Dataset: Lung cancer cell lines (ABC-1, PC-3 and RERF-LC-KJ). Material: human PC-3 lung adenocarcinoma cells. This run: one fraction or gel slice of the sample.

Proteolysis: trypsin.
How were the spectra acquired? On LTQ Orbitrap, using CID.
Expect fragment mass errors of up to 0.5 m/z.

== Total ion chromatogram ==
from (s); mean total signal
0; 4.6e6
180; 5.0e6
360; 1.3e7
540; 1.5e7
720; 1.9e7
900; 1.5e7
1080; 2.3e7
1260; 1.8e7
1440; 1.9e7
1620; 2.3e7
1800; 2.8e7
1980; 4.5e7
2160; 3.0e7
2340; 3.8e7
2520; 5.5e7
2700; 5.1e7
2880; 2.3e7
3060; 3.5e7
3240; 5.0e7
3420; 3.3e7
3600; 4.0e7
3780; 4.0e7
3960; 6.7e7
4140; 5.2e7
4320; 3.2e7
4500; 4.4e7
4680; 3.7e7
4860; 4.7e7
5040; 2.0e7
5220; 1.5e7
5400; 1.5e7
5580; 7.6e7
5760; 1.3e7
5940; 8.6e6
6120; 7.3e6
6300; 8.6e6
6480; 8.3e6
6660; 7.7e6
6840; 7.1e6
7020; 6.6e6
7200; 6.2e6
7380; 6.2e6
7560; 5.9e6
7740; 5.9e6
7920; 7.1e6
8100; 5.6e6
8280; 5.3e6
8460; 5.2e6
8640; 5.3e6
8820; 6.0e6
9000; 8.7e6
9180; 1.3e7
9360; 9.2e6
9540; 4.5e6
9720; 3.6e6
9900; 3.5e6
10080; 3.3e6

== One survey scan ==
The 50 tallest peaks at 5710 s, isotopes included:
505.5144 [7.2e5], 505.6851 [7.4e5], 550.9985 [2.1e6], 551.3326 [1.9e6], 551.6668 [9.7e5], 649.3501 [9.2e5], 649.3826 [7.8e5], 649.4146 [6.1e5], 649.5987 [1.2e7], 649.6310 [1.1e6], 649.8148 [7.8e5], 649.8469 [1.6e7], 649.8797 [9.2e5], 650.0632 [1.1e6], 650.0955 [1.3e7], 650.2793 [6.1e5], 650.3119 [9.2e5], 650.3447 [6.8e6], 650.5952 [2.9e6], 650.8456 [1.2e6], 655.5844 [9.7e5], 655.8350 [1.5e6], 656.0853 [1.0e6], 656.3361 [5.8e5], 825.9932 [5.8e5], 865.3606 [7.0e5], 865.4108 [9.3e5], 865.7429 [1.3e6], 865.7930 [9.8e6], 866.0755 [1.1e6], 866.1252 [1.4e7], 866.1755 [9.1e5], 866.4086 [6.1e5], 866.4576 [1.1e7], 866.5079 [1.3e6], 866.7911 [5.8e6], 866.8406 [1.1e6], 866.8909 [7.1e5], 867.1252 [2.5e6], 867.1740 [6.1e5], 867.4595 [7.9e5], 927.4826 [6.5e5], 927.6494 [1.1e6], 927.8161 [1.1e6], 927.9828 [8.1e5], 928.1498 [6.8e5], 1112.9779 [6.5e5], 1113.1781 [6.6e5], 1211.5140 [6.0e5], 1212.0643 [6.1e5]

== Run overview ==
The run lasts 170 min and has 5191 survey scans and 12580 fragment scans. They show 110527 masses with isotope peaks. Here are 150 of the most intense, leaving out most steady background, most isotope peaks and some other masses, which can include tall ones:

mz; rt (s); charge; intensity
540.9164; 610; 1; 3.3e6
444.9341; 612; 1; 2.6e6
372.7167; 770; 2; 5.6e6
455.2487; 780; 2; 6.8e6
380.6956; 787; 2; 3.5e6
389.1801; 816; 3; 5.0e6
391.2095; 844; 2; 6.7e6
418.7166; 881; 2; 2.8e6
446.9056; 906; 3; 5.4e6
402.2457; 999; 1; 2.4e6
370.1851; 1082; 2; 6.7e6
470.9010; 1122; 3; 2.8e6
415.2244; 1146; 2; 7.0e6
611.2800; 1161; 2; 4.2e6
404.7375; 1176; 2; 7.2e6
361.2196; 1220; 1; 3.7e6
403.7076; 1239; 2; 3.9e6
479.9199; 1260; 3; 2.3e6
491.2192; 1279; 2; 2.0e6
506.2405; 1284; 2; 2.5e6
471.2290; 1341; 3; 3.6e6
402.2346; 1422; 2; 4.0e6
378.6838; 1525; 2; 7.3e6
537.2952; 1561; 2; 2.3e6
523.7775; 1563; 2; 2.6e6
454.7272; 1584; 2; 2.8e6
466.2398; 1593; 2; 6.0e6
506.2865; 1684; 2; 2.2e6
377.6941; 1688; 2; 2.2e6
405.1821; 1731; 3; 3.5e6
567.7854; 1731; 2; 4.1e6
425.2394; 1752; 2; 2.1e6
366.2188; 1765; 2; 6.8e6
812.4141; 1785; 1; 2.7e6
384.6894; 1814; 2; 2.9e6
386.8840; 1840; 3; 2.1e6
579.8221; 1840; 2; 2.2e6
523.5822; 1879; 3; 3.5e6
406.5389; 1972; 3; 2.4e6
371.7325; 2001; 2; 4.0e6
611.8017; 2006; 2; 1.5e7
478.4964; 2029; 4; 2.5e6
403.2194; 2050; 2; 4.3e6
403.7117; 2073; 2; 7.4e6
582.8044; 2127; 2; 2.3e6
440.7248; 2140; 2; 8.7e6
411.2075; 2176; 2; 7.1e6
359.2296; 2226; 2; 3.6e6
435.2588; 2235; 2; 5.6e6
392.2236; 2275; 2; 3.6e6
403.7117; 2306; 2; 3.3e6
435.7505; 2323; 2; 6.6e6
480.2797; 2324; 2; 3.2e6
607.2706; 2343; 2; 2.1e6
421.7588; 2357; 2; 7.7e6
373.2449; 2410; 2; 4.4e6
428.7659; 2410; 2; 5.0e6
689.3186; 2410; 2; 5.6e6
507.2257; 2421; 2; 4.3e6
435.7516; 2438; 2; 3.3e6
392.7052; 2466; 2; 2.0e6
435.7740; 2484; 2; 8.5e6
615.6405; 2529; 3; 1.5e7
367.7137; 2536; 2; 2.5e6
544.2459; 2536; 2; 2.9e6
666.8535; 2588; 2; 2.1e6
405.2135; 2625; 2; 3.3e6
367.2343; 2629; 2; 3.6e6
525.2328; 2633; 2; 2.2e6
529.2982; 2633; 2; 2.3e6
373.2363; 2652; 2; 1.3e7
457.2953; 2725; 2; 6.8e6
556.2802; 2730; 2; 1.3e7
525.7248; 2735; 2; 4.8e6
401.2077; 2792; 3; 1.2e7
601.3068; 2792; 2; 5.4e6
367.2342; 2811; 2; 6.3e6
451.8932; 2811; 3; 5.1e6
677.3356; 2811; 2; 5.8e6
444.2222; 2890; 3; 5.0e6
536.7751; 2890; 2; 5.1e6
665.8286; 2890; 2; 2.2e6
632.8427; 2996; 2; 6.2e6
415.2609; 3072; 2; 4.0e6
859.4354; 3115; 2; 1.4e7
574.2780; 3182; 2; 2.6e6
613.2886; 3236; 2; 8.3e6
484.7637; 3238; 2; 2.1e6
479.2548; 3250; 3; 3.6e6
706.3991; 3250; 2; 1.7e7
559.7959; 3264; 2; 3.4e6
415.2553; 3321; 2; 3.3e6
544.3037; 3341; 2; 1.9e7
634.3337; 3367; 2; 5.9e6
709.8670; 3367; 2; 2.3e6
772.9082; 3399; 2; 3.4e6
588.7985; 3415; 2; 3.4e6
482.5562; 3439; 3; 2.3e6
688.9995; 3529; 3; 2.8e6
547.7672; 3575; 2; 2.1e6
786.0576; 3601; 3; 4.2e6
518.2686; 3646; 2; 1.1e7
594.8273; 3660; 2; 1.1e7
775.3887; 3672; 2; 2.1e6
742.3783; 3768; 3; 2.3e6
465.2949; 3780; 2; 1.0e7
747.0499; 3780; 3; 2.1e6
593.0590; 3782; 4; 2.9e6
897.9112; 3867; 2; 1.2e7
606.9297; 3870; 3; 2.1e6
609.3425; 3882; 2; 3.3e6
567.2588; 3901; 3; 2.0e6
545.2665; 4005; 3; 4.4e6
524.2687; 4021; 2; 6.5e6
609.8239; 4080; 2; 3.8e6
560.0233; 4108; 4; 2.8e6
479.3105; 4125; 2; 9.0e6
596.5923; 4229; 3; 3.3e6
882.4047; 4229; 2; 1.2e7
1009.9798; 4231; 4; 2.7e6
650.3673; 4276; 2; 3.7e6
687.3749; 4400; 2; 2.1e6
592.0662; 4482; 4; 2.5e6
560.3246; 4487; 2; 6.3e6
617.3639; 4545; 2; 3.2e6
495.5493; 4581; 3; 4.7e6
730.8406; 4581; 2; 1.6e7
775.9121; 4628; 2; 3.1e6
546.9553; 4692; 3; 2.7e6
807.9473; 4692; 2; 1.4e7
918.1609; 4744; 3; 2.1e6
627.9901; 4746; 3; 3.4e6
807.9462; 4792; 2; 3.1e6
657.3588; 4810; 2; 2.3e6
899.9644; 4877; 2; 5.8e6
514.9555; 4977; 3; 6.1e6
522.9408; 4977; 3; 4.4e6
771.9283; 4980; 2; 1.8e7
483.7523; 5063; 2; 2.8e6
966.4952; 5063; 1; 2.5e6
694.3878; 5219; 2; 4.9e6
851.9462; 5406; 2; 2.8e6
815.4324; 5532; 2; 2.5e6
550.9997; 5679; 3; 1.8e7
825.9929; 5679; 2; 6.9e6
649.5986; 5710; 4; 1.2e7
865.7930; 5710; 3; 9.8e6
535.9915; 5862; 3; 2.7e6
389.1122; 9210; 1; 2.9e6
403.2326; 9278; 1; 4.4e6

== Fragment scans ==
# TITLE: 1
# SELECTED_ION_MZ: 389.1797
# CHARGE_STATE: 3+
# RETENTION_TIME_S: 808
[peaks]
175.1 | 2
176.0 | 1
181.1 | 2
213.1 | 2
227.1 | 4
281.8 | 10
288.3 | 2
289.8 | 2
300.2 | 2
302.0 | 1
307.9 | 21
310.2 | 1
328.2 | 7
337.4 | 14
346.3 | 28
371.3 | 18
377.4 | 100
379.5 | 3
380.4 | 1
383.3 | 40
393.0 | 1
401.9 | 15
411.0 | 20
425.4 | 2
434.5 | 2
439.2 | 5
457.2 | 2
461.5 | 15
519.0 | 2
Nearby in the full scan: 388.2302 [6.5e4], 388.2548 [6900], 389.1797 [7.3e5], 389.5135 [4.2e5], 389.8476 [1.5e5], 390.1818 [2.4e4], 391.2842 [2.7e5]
Top hit: EDTEEHHLR
Chance of being right: 99%
Assignments:
  383.3 parent-18^3
  346.3 y5^2 or b3
  307.9 y7^3
  411.0 y6^2
  371.3 b6^2
  401.9 y6-18^2
  461.5 y7^2
  337.4 y5-18^2
  281.8 y4^2
  328.2 b3-18
  227.1 b2-18
  425.4 y3
  175.1 y1

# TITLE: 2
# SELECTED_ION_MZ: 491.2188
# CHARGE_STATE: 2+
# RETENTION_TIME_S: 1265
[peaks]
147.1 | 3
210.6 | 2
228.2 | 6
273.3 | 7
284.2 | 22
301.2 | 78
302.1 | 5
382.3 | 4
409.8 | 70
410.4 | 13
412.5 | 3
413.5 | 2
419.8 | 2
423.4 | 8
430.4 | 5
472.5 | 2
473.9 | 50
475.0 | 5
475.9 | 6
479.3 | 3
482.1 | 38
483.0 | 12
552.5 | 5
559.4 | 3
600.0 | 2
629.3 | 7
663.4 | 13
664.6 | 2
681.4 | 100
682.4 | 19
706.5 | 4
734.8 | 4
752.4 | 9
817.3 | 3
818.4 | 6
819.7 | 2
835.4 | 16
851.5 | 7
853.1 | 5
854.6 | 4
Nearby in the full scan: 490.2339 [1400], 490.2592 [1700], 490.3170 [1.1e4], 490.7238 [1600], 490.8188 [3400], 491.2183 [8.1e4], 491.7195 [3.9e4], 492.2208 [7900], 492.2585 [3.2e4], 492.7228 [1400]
Top hit: YHEEFEK
Chance of being right: 99%
Assignments:
  681.4 y5
  301.2 b2
  409.8 y6^2
  482.1 parent-18^2
  284.2 b2-17
  682.4 y5 iso1
  835.4 b6
  663.4 y5-18
  423.4 y3
  273.3 a2
  818.4 y6
  552.5 y4
  430.4 b3
  706.5 b5
  559.4 b4
  147.1 y1
  817.3 b6-18

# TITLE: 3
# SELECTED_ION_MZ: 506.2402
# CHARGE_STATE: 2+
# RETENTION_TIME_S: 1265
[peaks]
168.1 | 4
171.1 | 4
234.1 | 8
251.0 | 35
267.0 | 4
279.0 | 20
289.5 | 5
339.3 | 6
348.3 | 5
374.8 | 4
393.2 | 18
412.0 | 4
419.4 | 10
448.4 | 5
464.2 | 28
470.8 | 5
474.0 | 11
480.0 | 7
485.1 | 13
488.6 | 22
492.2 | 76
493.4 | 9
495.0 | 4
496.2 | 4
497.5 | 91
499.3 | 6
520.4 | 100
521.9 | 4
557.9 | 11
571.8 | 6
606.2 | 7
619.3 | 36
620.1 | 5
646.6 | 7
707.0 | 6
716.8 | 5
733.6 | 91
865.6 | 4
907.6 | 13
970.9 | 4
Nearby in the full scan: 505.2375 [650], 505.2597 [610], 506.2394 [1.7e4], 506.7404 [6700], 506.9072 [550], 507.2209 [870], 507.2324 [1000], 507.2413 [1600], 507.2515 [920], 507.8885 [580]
Top hit: DYNVTANSK
Chance of being right: 99%
Assignments:
  520.4 y5
  497.5 parent-18^2
  733.6 y7
  492.2 b4
  619.3 y6
  251.0 a2
  464.2 a4
  279.0 b2
  393.2 b3
  474.0 b4-18
  419.4 y4
  234.1 y2
  620.1 y6 iso1
  348.3 y3
  865.6 b8

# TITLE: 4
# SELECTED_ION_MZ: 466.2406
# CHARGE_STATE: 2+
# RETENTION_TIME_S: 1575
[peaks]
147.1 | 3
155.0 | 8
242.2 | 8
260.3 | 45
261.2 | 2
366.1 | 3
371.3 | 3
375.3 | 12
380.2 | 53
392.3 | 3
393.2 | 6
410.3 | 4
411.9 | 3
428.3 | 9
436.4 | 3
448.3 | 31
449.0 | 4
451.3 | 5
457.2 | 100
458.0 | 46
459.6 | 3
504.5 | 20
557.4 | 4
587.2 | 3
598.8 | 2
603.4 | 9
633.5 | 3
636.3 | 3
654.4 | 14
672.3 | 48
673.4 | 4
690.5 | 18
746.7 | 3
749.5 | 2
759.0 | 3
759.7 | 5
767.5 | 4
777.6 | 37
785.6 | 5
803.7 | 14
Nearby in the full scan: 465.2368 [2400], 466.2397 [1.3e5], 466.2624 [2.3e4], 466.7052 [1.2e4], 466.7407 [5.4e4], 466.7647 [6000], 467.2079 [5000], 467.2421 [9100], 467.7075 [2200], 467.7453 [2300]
Top hit: GPSSVEDIK
Chance of being right: 99%
Assignments:
  457.2 parent-18^2
  380.2 y7-18^2
  672.3 b7
  260.3 y2
  777.6 y7
  504.5 y4
  690.5 y6
  654.4 b7-18
  375.3 y3
  428.3 b5
  603.4 y5
  242.2 b3
  155.0 b2
  785.6 b8
  767.5 b8-18
  410.3 b5-18
  557.4 b6
  147.1 y1

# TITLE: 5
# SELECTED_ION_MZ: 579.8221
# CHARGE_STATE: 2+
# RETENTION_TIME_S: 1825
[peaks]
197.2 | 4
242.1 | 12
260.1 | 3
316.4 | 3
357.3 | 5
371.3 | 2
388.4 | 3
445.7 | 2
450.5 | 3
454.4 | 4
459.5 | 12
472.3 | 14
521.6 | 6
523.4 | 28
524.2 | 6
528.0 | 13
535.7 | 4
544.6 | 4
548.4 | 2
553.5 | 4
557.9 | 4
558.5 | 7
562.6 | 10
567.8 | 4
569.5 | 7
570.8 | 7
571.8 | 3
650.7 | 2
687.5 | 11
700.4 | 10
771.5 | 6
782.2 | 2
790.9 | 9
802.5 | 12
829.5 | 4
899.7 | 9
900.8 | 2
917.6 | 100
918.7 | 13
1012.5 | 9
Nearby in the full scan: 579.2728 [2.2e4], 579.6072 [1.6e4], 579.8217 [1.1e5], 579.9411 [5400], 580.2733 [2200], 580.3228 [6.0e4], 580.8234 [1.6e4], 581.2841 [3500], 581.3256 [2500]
Top hit: LKDDEVAQLK
Chance of being right: 99%
Assignments:
  917.6 y8
  523.4 y9^2
  472.3 b4
  918.7 y8 iso1
  459.5 y4 or y8^2
  802.5 y7
  242.1 b2
  687.5 y6
  700.4 b6
  899.7 b8
  1012.5 b9
  558.5 y5
  771.5 b7
  357.3 b3
  454.4 b4-18
  388.4 y3
  371.3 y3-17
  900.8 b8 iso1

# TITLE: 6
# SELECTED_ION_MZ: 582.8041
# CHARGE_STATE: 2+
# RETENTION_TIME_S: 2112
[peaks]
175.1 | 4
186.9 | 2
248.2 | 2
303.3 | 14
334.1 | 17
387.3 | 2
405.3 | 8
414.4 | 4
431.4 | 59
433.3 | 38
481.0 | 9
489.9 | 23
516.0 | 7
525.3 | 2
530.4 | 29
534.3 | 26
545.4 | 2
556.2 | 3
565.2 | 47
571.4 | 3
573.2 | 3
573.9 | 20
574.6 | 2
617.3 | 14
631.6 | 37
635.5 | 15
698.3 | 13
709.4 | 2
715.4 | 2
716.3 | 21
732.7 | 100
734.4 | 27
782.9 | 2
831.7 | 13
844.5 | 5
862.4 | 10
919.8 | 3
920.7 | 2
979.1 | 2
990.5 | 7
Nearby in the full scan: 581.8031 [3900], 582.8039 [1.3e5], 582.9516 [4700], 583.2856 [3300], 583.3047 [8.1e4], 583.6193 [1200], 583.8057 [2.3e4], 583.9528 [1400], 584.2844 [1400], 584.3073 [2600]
Top hit: GEFVTTVQQR
Chance of being right: 99%
Assignments:
  732.7 y6
  431.4 y3
  433.3 b4
  631.6 y5
  530.4 y4
  734.4 b7
  534.3 b5
  489.9 y8^2
  716.3 b7-18
  573.9 parent-18^2
  334.1 b3
  635.5 b6
  303.3 y2
  617.3 b6-18
  831.7 y7
  862.4 b8
  481.0 y8-18^2
  405.3 a4
  990.5 b9
  844.5 b8-18
  414.4 y3-17
  175.1 y1
  545.4 y9-18^2

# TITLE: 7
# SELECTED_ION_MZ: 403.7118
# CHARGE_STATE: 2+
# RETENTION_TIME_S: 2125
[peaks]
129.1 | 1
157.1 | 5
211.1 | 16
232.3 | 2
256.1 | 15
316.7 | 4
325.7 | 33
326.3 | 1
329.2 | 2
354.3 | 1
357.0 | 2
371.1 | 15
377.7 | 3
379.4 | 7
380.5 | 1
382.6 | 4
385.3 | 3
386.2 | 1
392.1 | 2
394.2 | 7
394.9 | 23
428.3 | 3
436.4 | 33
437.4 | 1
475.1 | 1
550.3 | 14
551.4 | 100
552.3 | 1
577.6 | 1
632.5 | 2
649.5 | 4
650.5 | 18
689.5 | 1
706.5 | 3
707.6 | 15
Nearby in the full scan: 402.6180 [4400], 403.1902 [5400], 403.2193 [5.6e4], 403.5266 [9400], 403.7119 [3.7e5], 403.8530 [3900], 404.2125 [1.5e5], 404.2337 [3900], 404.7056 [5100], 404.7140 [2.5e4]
Top hit: VGVN[+0.9840]GFGR
Chance of being right: 98%
Assignments:
  551.4 y5
  325.7 y6^2
  436.4 y4
  394.9 parent-18^2
  650.5 y6
  707.6 y7
  256.1 b3
  371.1 b4
  379.4 y3
  428.3 b5
  232.3 y2
  437.4 y4 iso1
  380.5 y3 iso1
  552.3 y5 iso1

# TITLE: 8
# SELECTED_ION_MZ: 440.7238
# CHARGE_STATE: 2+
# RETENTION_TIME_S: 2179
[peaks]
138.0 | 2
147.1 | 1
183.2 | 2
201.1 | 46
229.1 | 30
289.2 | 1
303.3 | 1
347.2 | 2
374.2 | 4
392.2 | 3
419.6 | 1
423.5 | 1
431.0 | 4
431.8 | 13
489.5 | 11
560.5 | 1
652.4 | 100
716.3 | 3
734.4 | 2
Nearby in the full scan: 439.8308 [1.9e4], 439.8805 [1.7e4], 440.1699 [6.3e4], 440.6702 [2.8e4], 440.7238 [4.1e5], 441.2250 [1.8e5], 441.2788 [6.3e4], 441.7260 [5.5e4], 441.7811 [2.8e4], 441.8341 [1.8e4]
Top hit: DLYDAGVK
Chance of being right: 99%
Assignments:
  652.4 y6
  201.1 a2
  229.1 b2
  431.8 parent-18^2
  489.5 y5
  392.2 b3
  716.3 b7-18
  734.4 b7
  147.1 y1
  303.3 y3

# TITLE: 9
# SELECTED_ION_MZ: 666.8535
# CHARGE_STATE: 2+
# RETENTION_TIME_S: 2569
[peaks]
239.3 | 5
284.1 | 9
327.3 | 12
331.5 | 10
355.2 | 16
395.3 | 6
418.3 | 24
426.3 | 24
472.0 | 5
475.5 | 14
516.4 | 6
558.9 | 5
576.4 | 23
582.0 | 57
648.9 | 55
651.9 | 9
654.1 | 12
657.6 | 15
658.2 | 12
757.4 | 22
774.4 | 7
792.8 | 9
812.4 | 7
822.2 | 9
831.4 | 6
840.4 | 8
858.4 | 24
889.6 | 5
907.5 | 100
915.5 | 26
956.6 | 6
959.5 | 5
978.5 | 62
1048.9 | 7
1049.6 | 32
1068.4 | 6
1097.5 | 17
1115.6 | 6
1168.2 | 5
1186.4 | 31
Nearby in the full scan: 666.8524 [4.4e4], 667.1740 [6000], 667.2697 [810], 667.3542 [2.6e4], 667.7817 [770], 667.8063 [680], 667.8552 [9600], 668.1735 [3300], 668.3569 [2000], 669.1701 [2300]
Top hit: GILAADESTGSIAK
Chance of being right: 99%
Assignments:
  907.5 y9
  978.5 y10
  582.0 y12^2
  1049.6 y11
  1186.4 b13
  915.5 b10
  418.3 y4
  858.4 b9
  426.3 b5
  576.4 y6
  757.4 b8
  1097.5 b12-18
  355.2 b4
  475.5 y5
  658.2 parent-18^2
  327.3 a4
  331.5 y3
  284.1 b3
  840.4 b9-18
  774.4 y8-18
  1115.6 b12
  516.4 y11-18^2
  889.6 y9-18

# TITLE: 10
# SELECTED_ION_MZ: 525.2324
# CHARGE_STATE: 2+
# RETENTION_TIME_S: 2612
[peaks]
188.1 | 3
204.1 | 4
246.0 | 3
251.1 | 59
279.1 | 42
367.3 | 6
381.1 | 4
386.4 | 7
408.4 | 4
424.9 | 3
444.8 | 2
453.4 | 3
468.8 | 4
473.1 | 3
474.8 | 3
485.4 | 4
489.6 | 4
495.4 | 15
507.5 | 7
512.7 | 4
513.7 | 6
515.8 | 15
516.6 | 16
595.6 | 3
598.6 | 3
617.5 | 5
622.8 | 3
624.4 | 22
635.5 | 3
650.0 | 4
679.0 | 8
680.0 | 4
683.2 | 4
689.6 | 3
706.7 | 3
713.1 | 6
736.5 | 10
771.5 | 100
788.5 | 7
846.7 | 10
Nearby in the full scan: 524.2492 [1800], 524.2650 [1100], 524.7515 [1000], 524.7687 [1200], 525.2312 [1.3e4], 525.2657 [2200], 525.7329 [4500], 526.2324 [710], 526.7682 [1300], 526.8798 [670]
Top hit: DYFEQYGK
Chance of being right: 99%
Assignments:
  771.5 y6
  251.1 a2
  279.1 b2
  624.4 y5
  516.6 parent-18^2
  495.4 y4
  846.7 b6
  386.4 y6^2
  367.3 y3
  204.1 y2

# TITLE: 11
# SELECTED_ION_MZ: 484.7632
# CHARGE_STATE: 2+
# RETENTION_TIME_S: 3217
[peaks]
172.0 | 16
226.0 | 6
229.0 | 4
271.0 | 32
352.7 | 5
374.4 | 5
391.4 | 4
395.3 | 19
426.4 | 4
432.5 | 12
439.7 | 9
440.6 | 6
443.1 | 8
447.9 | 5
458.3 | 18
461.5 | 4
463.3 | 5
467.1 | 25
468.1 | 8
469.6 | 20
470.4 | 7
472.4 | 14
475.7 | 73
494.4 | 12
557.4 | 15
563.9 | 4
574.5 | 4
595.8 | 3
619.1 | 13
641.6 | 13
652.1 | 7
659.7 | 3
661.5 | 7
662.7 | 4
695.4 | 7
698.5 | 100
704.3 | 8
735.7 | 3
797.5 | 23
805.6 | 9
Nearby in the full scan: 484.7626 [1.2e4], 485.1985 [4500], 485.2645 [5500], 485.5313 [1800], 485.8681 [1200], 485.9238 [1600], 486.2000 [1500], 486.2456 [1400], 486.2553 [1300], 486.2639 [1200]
Top hit: GNVGFVFTK
Chance of being right: 99%
Assignments:
  698.5 y6
  475.7 parent-18^2
  271.0 b3
  797.5 y7
  395.3 y3
  458.3 b5-17
  172.0 b2
  557.4 b6-17
  641.6 y5
  494.4 y4
  704.3 b7-17
  574.5 b6

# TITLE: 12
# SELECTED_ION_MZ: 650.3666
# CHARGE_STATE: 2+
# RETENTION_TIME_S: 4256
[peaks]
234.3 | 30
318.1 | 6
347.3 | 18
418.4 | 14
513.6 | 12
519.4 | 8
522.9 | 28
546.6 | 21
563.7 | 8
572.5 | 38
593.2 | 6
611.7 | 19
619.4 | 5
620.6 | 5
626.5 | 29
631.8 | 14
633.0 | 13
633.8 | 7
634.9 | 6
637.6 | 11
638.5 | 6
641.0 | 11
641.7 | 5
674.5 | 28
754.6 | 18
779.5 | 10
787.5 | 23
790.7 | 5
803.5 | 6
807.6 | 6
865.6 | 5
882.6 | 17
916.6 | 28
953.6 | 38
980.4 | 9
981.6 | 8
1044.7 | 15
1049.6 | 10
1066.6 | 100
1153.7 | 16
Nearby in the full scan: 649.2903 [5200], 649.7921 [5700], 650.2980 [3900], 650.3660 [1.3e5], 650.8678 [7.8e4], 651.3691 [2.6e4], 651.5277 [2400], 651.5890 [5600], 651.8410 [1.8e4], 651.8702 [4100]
Top hit: GVVQELQQAISK
Chance of being right: 99%
Assignments:
  1066.6 b10
  572.5 y10^2
  953.6 b9
  234.3 y2
  626.5 b6
  916.6 y8
  522.9 y9^2
  674.5 y6
  787.5 y7
  546.6 y5
  754.6 b7
  347.3 y3
  882.6 b8
  1153.7 b11
  1044.7 y9
  418.4 y4
  1049.6 b10-17
  641.7 parent-18^2
  865.6 b8-17

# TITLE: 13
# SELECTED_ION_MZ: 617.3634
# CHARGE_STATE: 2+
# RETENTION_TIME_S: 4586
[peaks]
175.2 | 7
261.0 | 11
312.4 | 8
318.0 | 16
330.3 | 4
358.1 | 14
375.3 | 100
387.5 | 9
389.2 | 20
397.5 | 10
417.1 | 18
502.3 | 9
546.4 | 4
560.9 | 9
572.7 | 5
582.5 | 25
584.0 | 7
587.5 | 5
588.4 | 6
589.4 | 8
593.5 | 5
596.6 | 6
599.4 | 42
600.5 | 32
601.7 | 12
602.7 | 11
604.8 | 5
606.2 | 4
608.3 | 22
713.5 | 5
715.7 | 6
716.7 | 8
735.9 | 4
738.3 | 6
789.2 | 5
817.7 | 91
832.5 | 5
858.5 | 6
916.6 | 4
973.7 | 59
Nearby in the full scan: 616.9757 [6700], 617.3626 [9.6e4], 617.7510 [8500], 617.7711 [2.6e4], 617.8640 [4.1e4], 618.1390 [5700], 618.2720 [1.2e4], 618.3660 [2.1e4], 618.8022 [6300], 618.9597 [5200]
Top hit: IFGVTTLDIVR
Chance of being right: 99%
Assignments:
  817.7 y7
  973.7 y9
  608.3 parent-18^2
  389.2 a4
  417.1 b4
  318.0 b3
  261.0 b2
  387.5 y3
  560.9 y10^2
  502.3 y4
  716.7 y6
  175.2 y1
  916.6 y8

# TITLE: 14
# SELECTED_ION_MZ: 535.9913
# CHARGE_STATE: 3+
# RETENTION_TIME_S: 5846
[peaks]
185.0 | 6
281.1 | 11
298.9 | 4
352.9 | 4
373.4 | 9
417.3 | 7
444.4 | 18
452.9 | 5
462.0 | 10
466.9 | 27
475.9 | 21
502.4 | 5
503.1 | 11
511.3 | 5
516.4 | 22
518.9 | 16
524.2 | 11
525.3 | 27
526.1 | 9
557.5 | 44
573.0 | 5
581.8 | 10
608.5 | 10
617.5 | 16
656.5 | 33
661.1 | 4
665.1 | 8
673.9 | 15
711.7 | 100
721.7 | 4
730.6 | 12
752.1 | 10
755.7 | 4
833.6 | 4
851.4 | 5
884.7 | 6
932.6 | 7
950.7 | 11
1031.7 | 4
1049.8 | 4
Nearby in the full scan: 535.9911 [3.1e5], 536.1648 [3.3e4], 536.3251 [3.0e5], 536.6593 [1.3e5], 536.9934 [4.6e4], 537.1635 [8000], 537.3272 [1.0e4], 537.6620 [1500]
Top hit: ALTGHLEEVVLALLK
Chance of being right: 99%
Assignments:
  711.7 y13^2
  557.5 y5
  656.5 y6
  466.9 b9-18^2
  525.3 b10^2
  516.4 b10-18^2
  475.9 b9^2
  444.4 y4
  617.5 b12^2
  673.9 b13^2
  730.6 b14^2
  950.7 b9
  581.8 b11^2
  608.5 b12-18^2
  373.4 y3
  665.1 b13-18^2
  932.6 b9-18
  417.3 b8-18^2
  884.7 y8
  573.0 b11-18^2
  851.4 b8
  755.7 y7
  352.9 b7-18^2
  721.7 b14-18^2
  661.1 y12^2
  1049.8 b10

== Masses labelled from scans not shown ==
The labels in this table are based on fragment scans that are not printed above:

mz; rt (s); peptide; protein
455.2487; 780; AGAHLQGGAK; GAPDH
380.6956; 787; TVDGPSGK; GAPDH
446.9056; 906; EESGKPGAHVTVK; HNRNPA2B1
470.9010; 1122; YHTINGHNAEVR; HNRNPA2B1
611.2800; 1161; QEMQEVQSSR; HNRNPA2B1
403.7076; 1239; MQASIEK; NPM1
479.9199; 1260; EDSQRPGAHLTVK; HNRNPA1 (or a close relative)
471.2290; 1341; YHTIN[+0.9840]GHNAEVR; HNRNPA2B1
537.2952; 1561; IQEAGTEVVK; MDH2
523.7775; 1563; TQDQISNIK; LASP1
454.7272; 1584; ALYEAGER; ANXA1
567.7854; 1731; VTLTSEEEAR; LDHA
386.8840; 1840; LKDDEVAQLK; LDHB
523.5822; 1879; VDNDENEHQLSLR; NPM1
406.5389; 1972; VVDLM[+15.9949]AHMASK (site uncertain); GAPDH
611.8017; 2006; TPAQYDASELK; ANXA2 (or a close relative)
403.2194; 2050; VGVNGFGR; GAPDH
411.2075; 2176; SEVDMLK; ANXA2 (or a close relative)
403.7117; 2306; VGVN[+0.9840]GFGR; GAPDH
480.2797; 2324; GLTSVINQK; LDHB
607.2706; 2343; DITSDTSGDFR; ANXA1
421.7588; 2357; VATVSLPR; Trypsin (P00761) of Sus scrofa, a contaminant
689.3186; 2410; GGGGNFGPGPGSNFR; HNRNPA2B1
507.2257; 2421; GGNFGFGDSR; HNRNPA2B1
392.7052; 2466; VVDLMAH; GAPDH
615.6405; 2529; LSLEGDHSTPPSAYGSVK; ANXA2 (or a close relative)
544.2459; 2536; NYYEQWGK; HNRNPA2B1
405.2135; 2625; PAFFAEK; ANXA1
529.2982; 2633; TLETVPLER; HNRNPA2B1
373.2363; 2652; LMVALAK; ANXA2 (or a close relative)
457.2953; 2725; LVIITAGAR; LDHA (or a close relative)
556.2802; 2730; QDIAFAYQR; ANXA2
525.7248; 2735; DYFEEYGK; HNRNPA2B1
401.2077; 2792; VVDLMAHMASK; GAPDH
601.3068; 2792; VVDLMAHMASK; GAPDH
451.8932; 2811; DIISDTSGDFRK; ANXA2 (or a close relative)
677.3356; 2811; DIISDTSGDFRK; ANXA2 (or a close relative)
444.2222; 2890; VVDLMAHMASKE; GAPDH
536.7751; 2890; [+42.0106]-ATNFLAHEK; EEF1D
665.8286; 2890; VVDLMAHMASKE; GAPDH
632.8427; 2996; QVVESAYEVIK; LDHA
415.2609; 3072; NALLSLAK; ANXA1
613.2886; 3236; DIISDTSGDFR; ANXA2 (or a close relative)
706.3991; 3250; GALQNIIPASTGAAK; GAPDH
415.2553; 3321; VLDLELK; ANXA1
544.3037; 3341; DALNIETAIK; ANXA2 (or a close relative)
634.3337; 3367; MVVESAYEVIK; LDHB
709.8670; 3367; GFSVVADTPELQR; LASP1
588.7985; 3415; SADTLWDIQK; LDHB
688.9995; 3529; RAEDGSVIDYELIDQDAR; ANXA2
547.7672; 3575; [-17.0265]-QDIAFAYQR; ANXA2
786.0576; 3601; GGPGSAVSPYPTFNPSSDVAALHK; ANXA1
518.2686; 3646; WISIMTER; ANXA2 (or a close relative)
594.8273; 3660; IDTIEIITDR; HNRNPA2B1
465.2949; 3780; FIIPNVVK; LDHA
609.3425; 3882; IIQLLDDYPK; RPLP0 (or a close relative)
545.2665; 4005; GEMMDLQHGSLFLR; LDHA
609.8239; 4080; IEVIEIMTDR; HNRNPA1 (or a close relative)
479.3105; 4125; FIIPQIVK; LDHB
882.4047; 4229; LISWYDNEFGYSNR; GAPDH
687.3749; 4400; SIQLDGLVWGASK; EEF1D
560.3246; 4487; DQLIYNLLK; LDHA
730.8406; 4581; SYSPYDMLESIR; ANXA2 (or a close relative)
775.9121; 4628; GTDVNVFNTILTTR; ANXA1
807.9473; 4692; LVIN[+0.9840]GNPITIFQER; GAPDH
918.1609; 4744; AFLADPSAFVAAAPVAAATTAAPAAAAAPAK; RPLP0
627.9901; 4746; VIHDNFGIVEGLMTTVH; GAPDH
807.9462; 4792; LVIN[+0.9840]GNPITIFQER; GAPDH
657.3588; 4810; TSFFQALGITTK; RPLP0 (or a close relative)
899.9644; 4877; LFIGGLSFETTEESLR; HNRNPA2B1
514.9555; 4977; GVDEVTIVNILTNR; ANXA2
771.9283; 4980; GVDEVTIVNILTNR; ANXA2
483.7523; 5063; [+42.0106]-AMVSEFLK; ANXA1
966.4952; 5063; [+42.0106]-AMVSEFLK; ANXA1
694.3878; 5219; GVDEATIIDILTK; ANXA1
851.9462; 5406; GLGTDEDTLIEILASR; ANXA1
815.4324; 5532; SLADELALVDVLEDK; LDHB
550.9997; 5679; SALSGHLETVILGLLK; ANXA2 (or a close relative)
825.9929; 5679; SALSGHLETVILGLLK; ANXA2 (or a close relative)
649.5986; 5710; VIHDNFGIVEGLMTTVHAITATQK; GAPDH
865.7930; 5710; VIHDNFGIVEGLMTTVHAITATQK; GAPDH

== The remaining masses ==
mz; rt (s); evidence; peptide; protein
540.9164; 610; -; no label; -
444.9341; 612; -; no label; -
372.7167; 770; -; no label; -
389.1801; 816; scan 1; EDTEEHHLR; HNRNPA2B1 (or a close relative)
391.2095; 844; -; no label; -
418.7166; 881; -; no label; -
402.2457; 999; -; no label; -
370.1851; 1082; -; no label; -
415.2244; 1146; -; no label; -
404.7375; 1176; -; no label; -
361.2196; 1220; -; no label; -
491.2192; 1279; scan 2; YHEEFEK; LASP1
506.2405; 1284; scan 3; DYNVTANSK; LDHA
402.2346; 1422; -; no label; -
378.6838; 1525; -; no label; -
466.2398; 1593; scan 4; GPSSVEDIK; NPM1
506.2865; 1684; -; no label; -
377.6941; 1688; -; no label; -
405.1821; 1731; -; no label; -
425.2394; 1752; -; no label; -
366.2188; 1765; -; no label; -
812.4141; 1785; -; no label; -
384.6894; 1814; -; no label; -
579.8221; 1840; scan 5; LKDDEVAQLK; LDHB
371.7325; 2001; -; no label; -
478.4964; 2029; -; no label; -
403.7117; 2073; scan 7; VGVN[+0.9840]GFGR; GAPDH
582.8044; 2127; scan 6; GEFVTTVQQR; MDH1
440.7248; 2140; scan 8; DLYDAGVK; ANXA2 (or a close relative)
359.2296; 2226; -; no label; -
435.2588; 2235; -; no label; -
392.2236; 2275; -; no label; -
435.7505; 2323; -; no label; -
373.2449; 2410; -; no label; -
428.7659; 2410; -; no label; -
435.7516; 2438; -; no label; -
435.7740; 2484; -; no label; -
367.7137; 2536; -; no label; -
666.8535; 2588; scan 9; GILAADESTGSIAK; ALDOA
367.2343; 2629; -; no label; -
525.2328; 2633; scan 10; DYFEQYGK; HNRNPA1 (or a close relative)
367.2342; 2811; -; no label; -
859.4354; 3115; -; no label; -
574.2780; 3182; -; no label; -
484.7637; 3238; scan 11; GNVGFVFTK; RPLP0 (or a close relative)
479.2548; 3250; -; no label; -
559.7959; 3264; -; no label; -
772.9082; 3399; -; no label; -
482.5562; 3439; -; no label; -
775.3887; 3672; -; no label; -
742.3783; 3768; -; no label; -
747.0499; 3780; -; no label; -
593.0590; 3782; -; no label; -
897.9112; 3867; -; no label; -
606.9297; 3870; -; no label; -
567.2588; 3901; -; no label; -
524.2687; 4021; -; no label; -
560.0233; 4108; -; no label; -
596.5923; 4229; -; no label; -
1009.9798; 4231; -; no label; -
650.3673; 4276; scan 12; GVVQELQQAISK; EEF1D
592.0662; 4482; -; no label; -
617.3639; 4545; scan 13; IFGVTTLDIVR; MDH2
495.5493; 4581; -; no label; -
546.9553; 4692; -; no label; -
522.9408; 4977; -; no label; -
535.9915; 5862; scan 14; ALTGHLEEVVLALLK; ANXA1
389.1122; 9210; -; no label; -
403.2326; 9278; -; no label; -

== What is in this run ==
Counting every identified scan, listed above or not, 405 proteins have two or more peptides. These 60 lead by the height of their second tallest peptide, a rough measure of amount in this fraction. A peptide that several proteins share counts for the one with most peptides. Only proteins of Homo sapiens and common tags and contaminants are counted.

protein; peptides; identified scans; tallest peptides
Annexin A2 (ANXA2, P07355); 44; 312; 1.9e7 1.8e7 1.8e7
Glyceraldehyde-3-phosphate dehydrogenase (GAPDH, P04406); 38; 192; 1.8e7 1.7e7 1.4e7
L-lactate dehydrogenase A chain (LDHA, P00338); 26; 102; 1.0e7 6.8e6 6.3e6
Heterogeneous nuclear ribonucleoproteins A2/B1 (HNRNPA2B1, P22626); 28; 95; 1.1e7 6.4e6 5.8e6
L-lactate dehydrogenase B chain (LDHB, P07195); 19; 45; 9.0e6 5.9e6 3.9e6
Annexin A1 (ANXA1, P04083); 23; 69; 4.9e6 4.2e6 4.0e6
Nucleophosmin (NPM1, P06748); 14; 39; 6.0e6 3.9e6 3.8e6
Elongation factor 1-delta (EEF1D, P29692); 22; 34; 5.1e6 3.7e6 3.2e6
Trypsin (P00761, Sus scrofa), a common contaminant; 5; 17; 7.7e6 3.3e6 2.9e6
Malate dehydrogenase, mitochondrial (MDH2, P40926); 19; 31; 3.2e6 2.3e6 1.7e6
LIM and SH3 domain protein 1 (LASP1, Q14847); 15; 30; 2.6e6 2.3e6 2.0e6
Malate dehydrogenase, cytoplasmic (MDH1, P40925); 15; 24; 3.0e6 2.3e6 1.8e6
Heterogeneous nuclear ribonucleoprotein A1 (HNRNPA1, P09651); 13; 23; 3.8e6 2.3e6 2.2e6
Large ribosomal subunit protein uL10 (RPLP0, P05388); 12; 22; 3.3e6 2.3e6 2.1e6
Nascent polypeptide-associated complex subunit alpha (NACA, Q13765); 4; 10; 1.9e6 1.9e6 1.1e6
Fructose-bisphosphate aldolase A (ALDOA, P04075); 17; 25; 2.1e6 1.7e6 1.5e6
Elongation factor 1-alpha 1 (EEF1A1, P68104) (or a close relative); 8; 15; 1.5e6 1.3e6 1.3e6
Non-selective voltage-gated ion channel VDAC2 (VDAC2, P45880); 8; 10; 1.0e6 1.0e6 8.0e5
Large ribosomal subunit protein eL6 (RPL6, Q02878); 12; 15; 9.9e5 9.9e5 8.2e5
Prohibitin-2 (PHB2, Q99623); 14; 19; 1.3e6 9.2e5 9.0e5
Heterogeneous nuclear ribonucleoprotein D-like (HNRNPDL, O14979); 9; 11; 9.4e5 8.7e5 7.6e5
Hepatoma-derived growth factor (HDGF, P51858); 10; 16; 1.1e6 8.6e5 8.5e5
Serine/arginine-rich splicing factor 1 (SRSF1, Q07955); 12; 25; 1.1e6 8.0e5 7.3e5
Aminoacyl tRNA synthase complex-interacting multifunctional protein 1 (AIMP1, Q12904); 13; 17; 7.7e5 7.3e5 6.1e5
Heterogeneous nuclear ribonucleoprotein H3 (HNRNPH3, P31942); 11; 18; 7.5e5 7.0e5 4.4e5
rRNA 2'-O-methyltransferase fibrillarin (FBL, P22087); 13; 21; 7.4e5 6.7e5 5.9e5
Leucine-rich repeat-containing protein 59 (LRRC59, Q96AG4); 10; 12; 7.8e5 6.7e5 3.9e5
Transaldolase (TALDO1, P37837); 14; 18; 1.0e6 6.0e5 5.1e5
Non-selective voltage-gated ion channel VDAC1 (VDAC1, P21796); 12; 16; 8.7e5 5.9e5 4.4e5
Small ribosomal subunit protein uS3 (RPS3, P23396); 15; 19; 6.7e5 5.8e5 5.8e5
PDZ and LIM domain protein 1 (PDLIM1, O00151); 13; 16; 5.9e5 5.7e5 4.8e5
DNA repair nuclease/redox regulator APEX1 (APEX1, P27695); 12; 15; 7.0e5 5.7e5 4.9e5
Proliferating cell nuclear antigen (PCNA, P12004); 11; 14; 8.1e5 5.5e5 4.9e5
14-3-3 protein zeta/delta (YWHAZ, P63104); 9; 10; 9.0e5 5.5e5 3.5e5
F-actin-capping protein subunit alpha-1 (CAPZA1, P52907); 9; 14; 1.0e6 5.3e5 4.6e5
14-3-3 protein epsilon (YWHAE, P62258); 12; 19; 5.5e5 5.1e5 3.3e5
Small ribosomal subunit protein uS5 (RPS2, P15880); 7; 8; 5.3e5 4.9e5 3.8e5
Translocon-associated protein subunit alpha (SSR1, P43307); 5; 7; 1.1e6 4.7e5 1.7e5
Actin, cytoplasmic 2 (ACTG1, P63261) (or a close relative); 12; 17; 7.3e5 4.5e5 3.9e5
Eukaryotic translation initiation factor 3 subunit J (EIF3J, O75822); 10; 11; 4.8e5 4.5e5 3.0e5
Charged multivesicular body protein 4b (CHMP4B, Q9H444); 7; 9; 7.7e5 4.5e5 2.9e5
Serine/threonine-protein phosphatase PP1-alpha catalytic subunit (PPP1CA, P62136); 14; 18; 5.1e5 4.4e5 4.0e5
Large ribosomal subunit protein uL18 (RPL5, P46777); 7; 13; 9.3e5 4.3e5 3.2e5
Small ribosomal subunit protein RACK1 (RACK1, P63244); 12; 14; 5.1e5 4.2e5 4.2e5
Guanine nucleotide-binding protein G(I)/G(S)/G(T) subunit beta-2 (GNB2, P62879); 5; 5; 4.4e5 4.1e5 2.8e5
Emerin (EMD, P50402); 9; 11; 4.2e5 4.0e5 3.9e5
Glyoxylate reductase/hydroxypyruvate reductase (GRHPR, Q9UBQ7); 7; 10; 4.3e5 3.7e5 3.3e5
Heterogeneous nuclear ribonucleoprotein A3 (HNRNPA3, P51991); 9; 11; 7.1e5 3.6e5 3.0e5
Acid ceramidase (ASAH1, Q13510); 5; 6; 3.9e5 3.6e5 3.1e5
N-acetyl-D-glucosamine kinase (NAGK, Q9UJ70); 17; 20; 3.8e5 3.4e5 3.1e5
26S proteasome non-ATPase regulatory subunit 14 (PSMD14, O00487); 10; 10; 4.0e5 3.3e5 1.8e5
Small ribosomal subunit protein eS1 (RPS3A, P61247); 8; 9; 4.0e5 3.3e5 3.0e5
NADH-cytochrome b5 reductase 1 (CYB5R1, Q9UHQ9); 13; 13; 3.2e5 3.2e5 2.8e5
Peroxiredoxin-6 (PRDX6, P30041); 10; 12; 5.3e5 3.1e5 2.1e5
Pyruvate dehydrogenase E1 component subunit beta, mitochondrial (PDHB, P11177); 10; 13; 3.9e5 3.0e5 2.8e5
Eukaryotic translation initiation factor 2 subunit 1 (EIF2S1, P05198); 18; 19; 3.0e5 2.9e5 2.9e5
Pyridoxal kinase (PDXK, O00764); 12; 13; 3.6e5 2.9e5 2.7e5
Annexin A5 (ANXA5, P08758); 12; 13; 3.9e5 2.9e5 2.9e5
Vesicular integral-membrane protein VIP36 (LMAN2, Q12907); 9; 11; 5.0e5 2.8e5 2.6e5
Golgi phosphoprotein 3 (GOLPH3, Q9H4A6); 9; 10; 2.9e5 2.8e5 1.8e5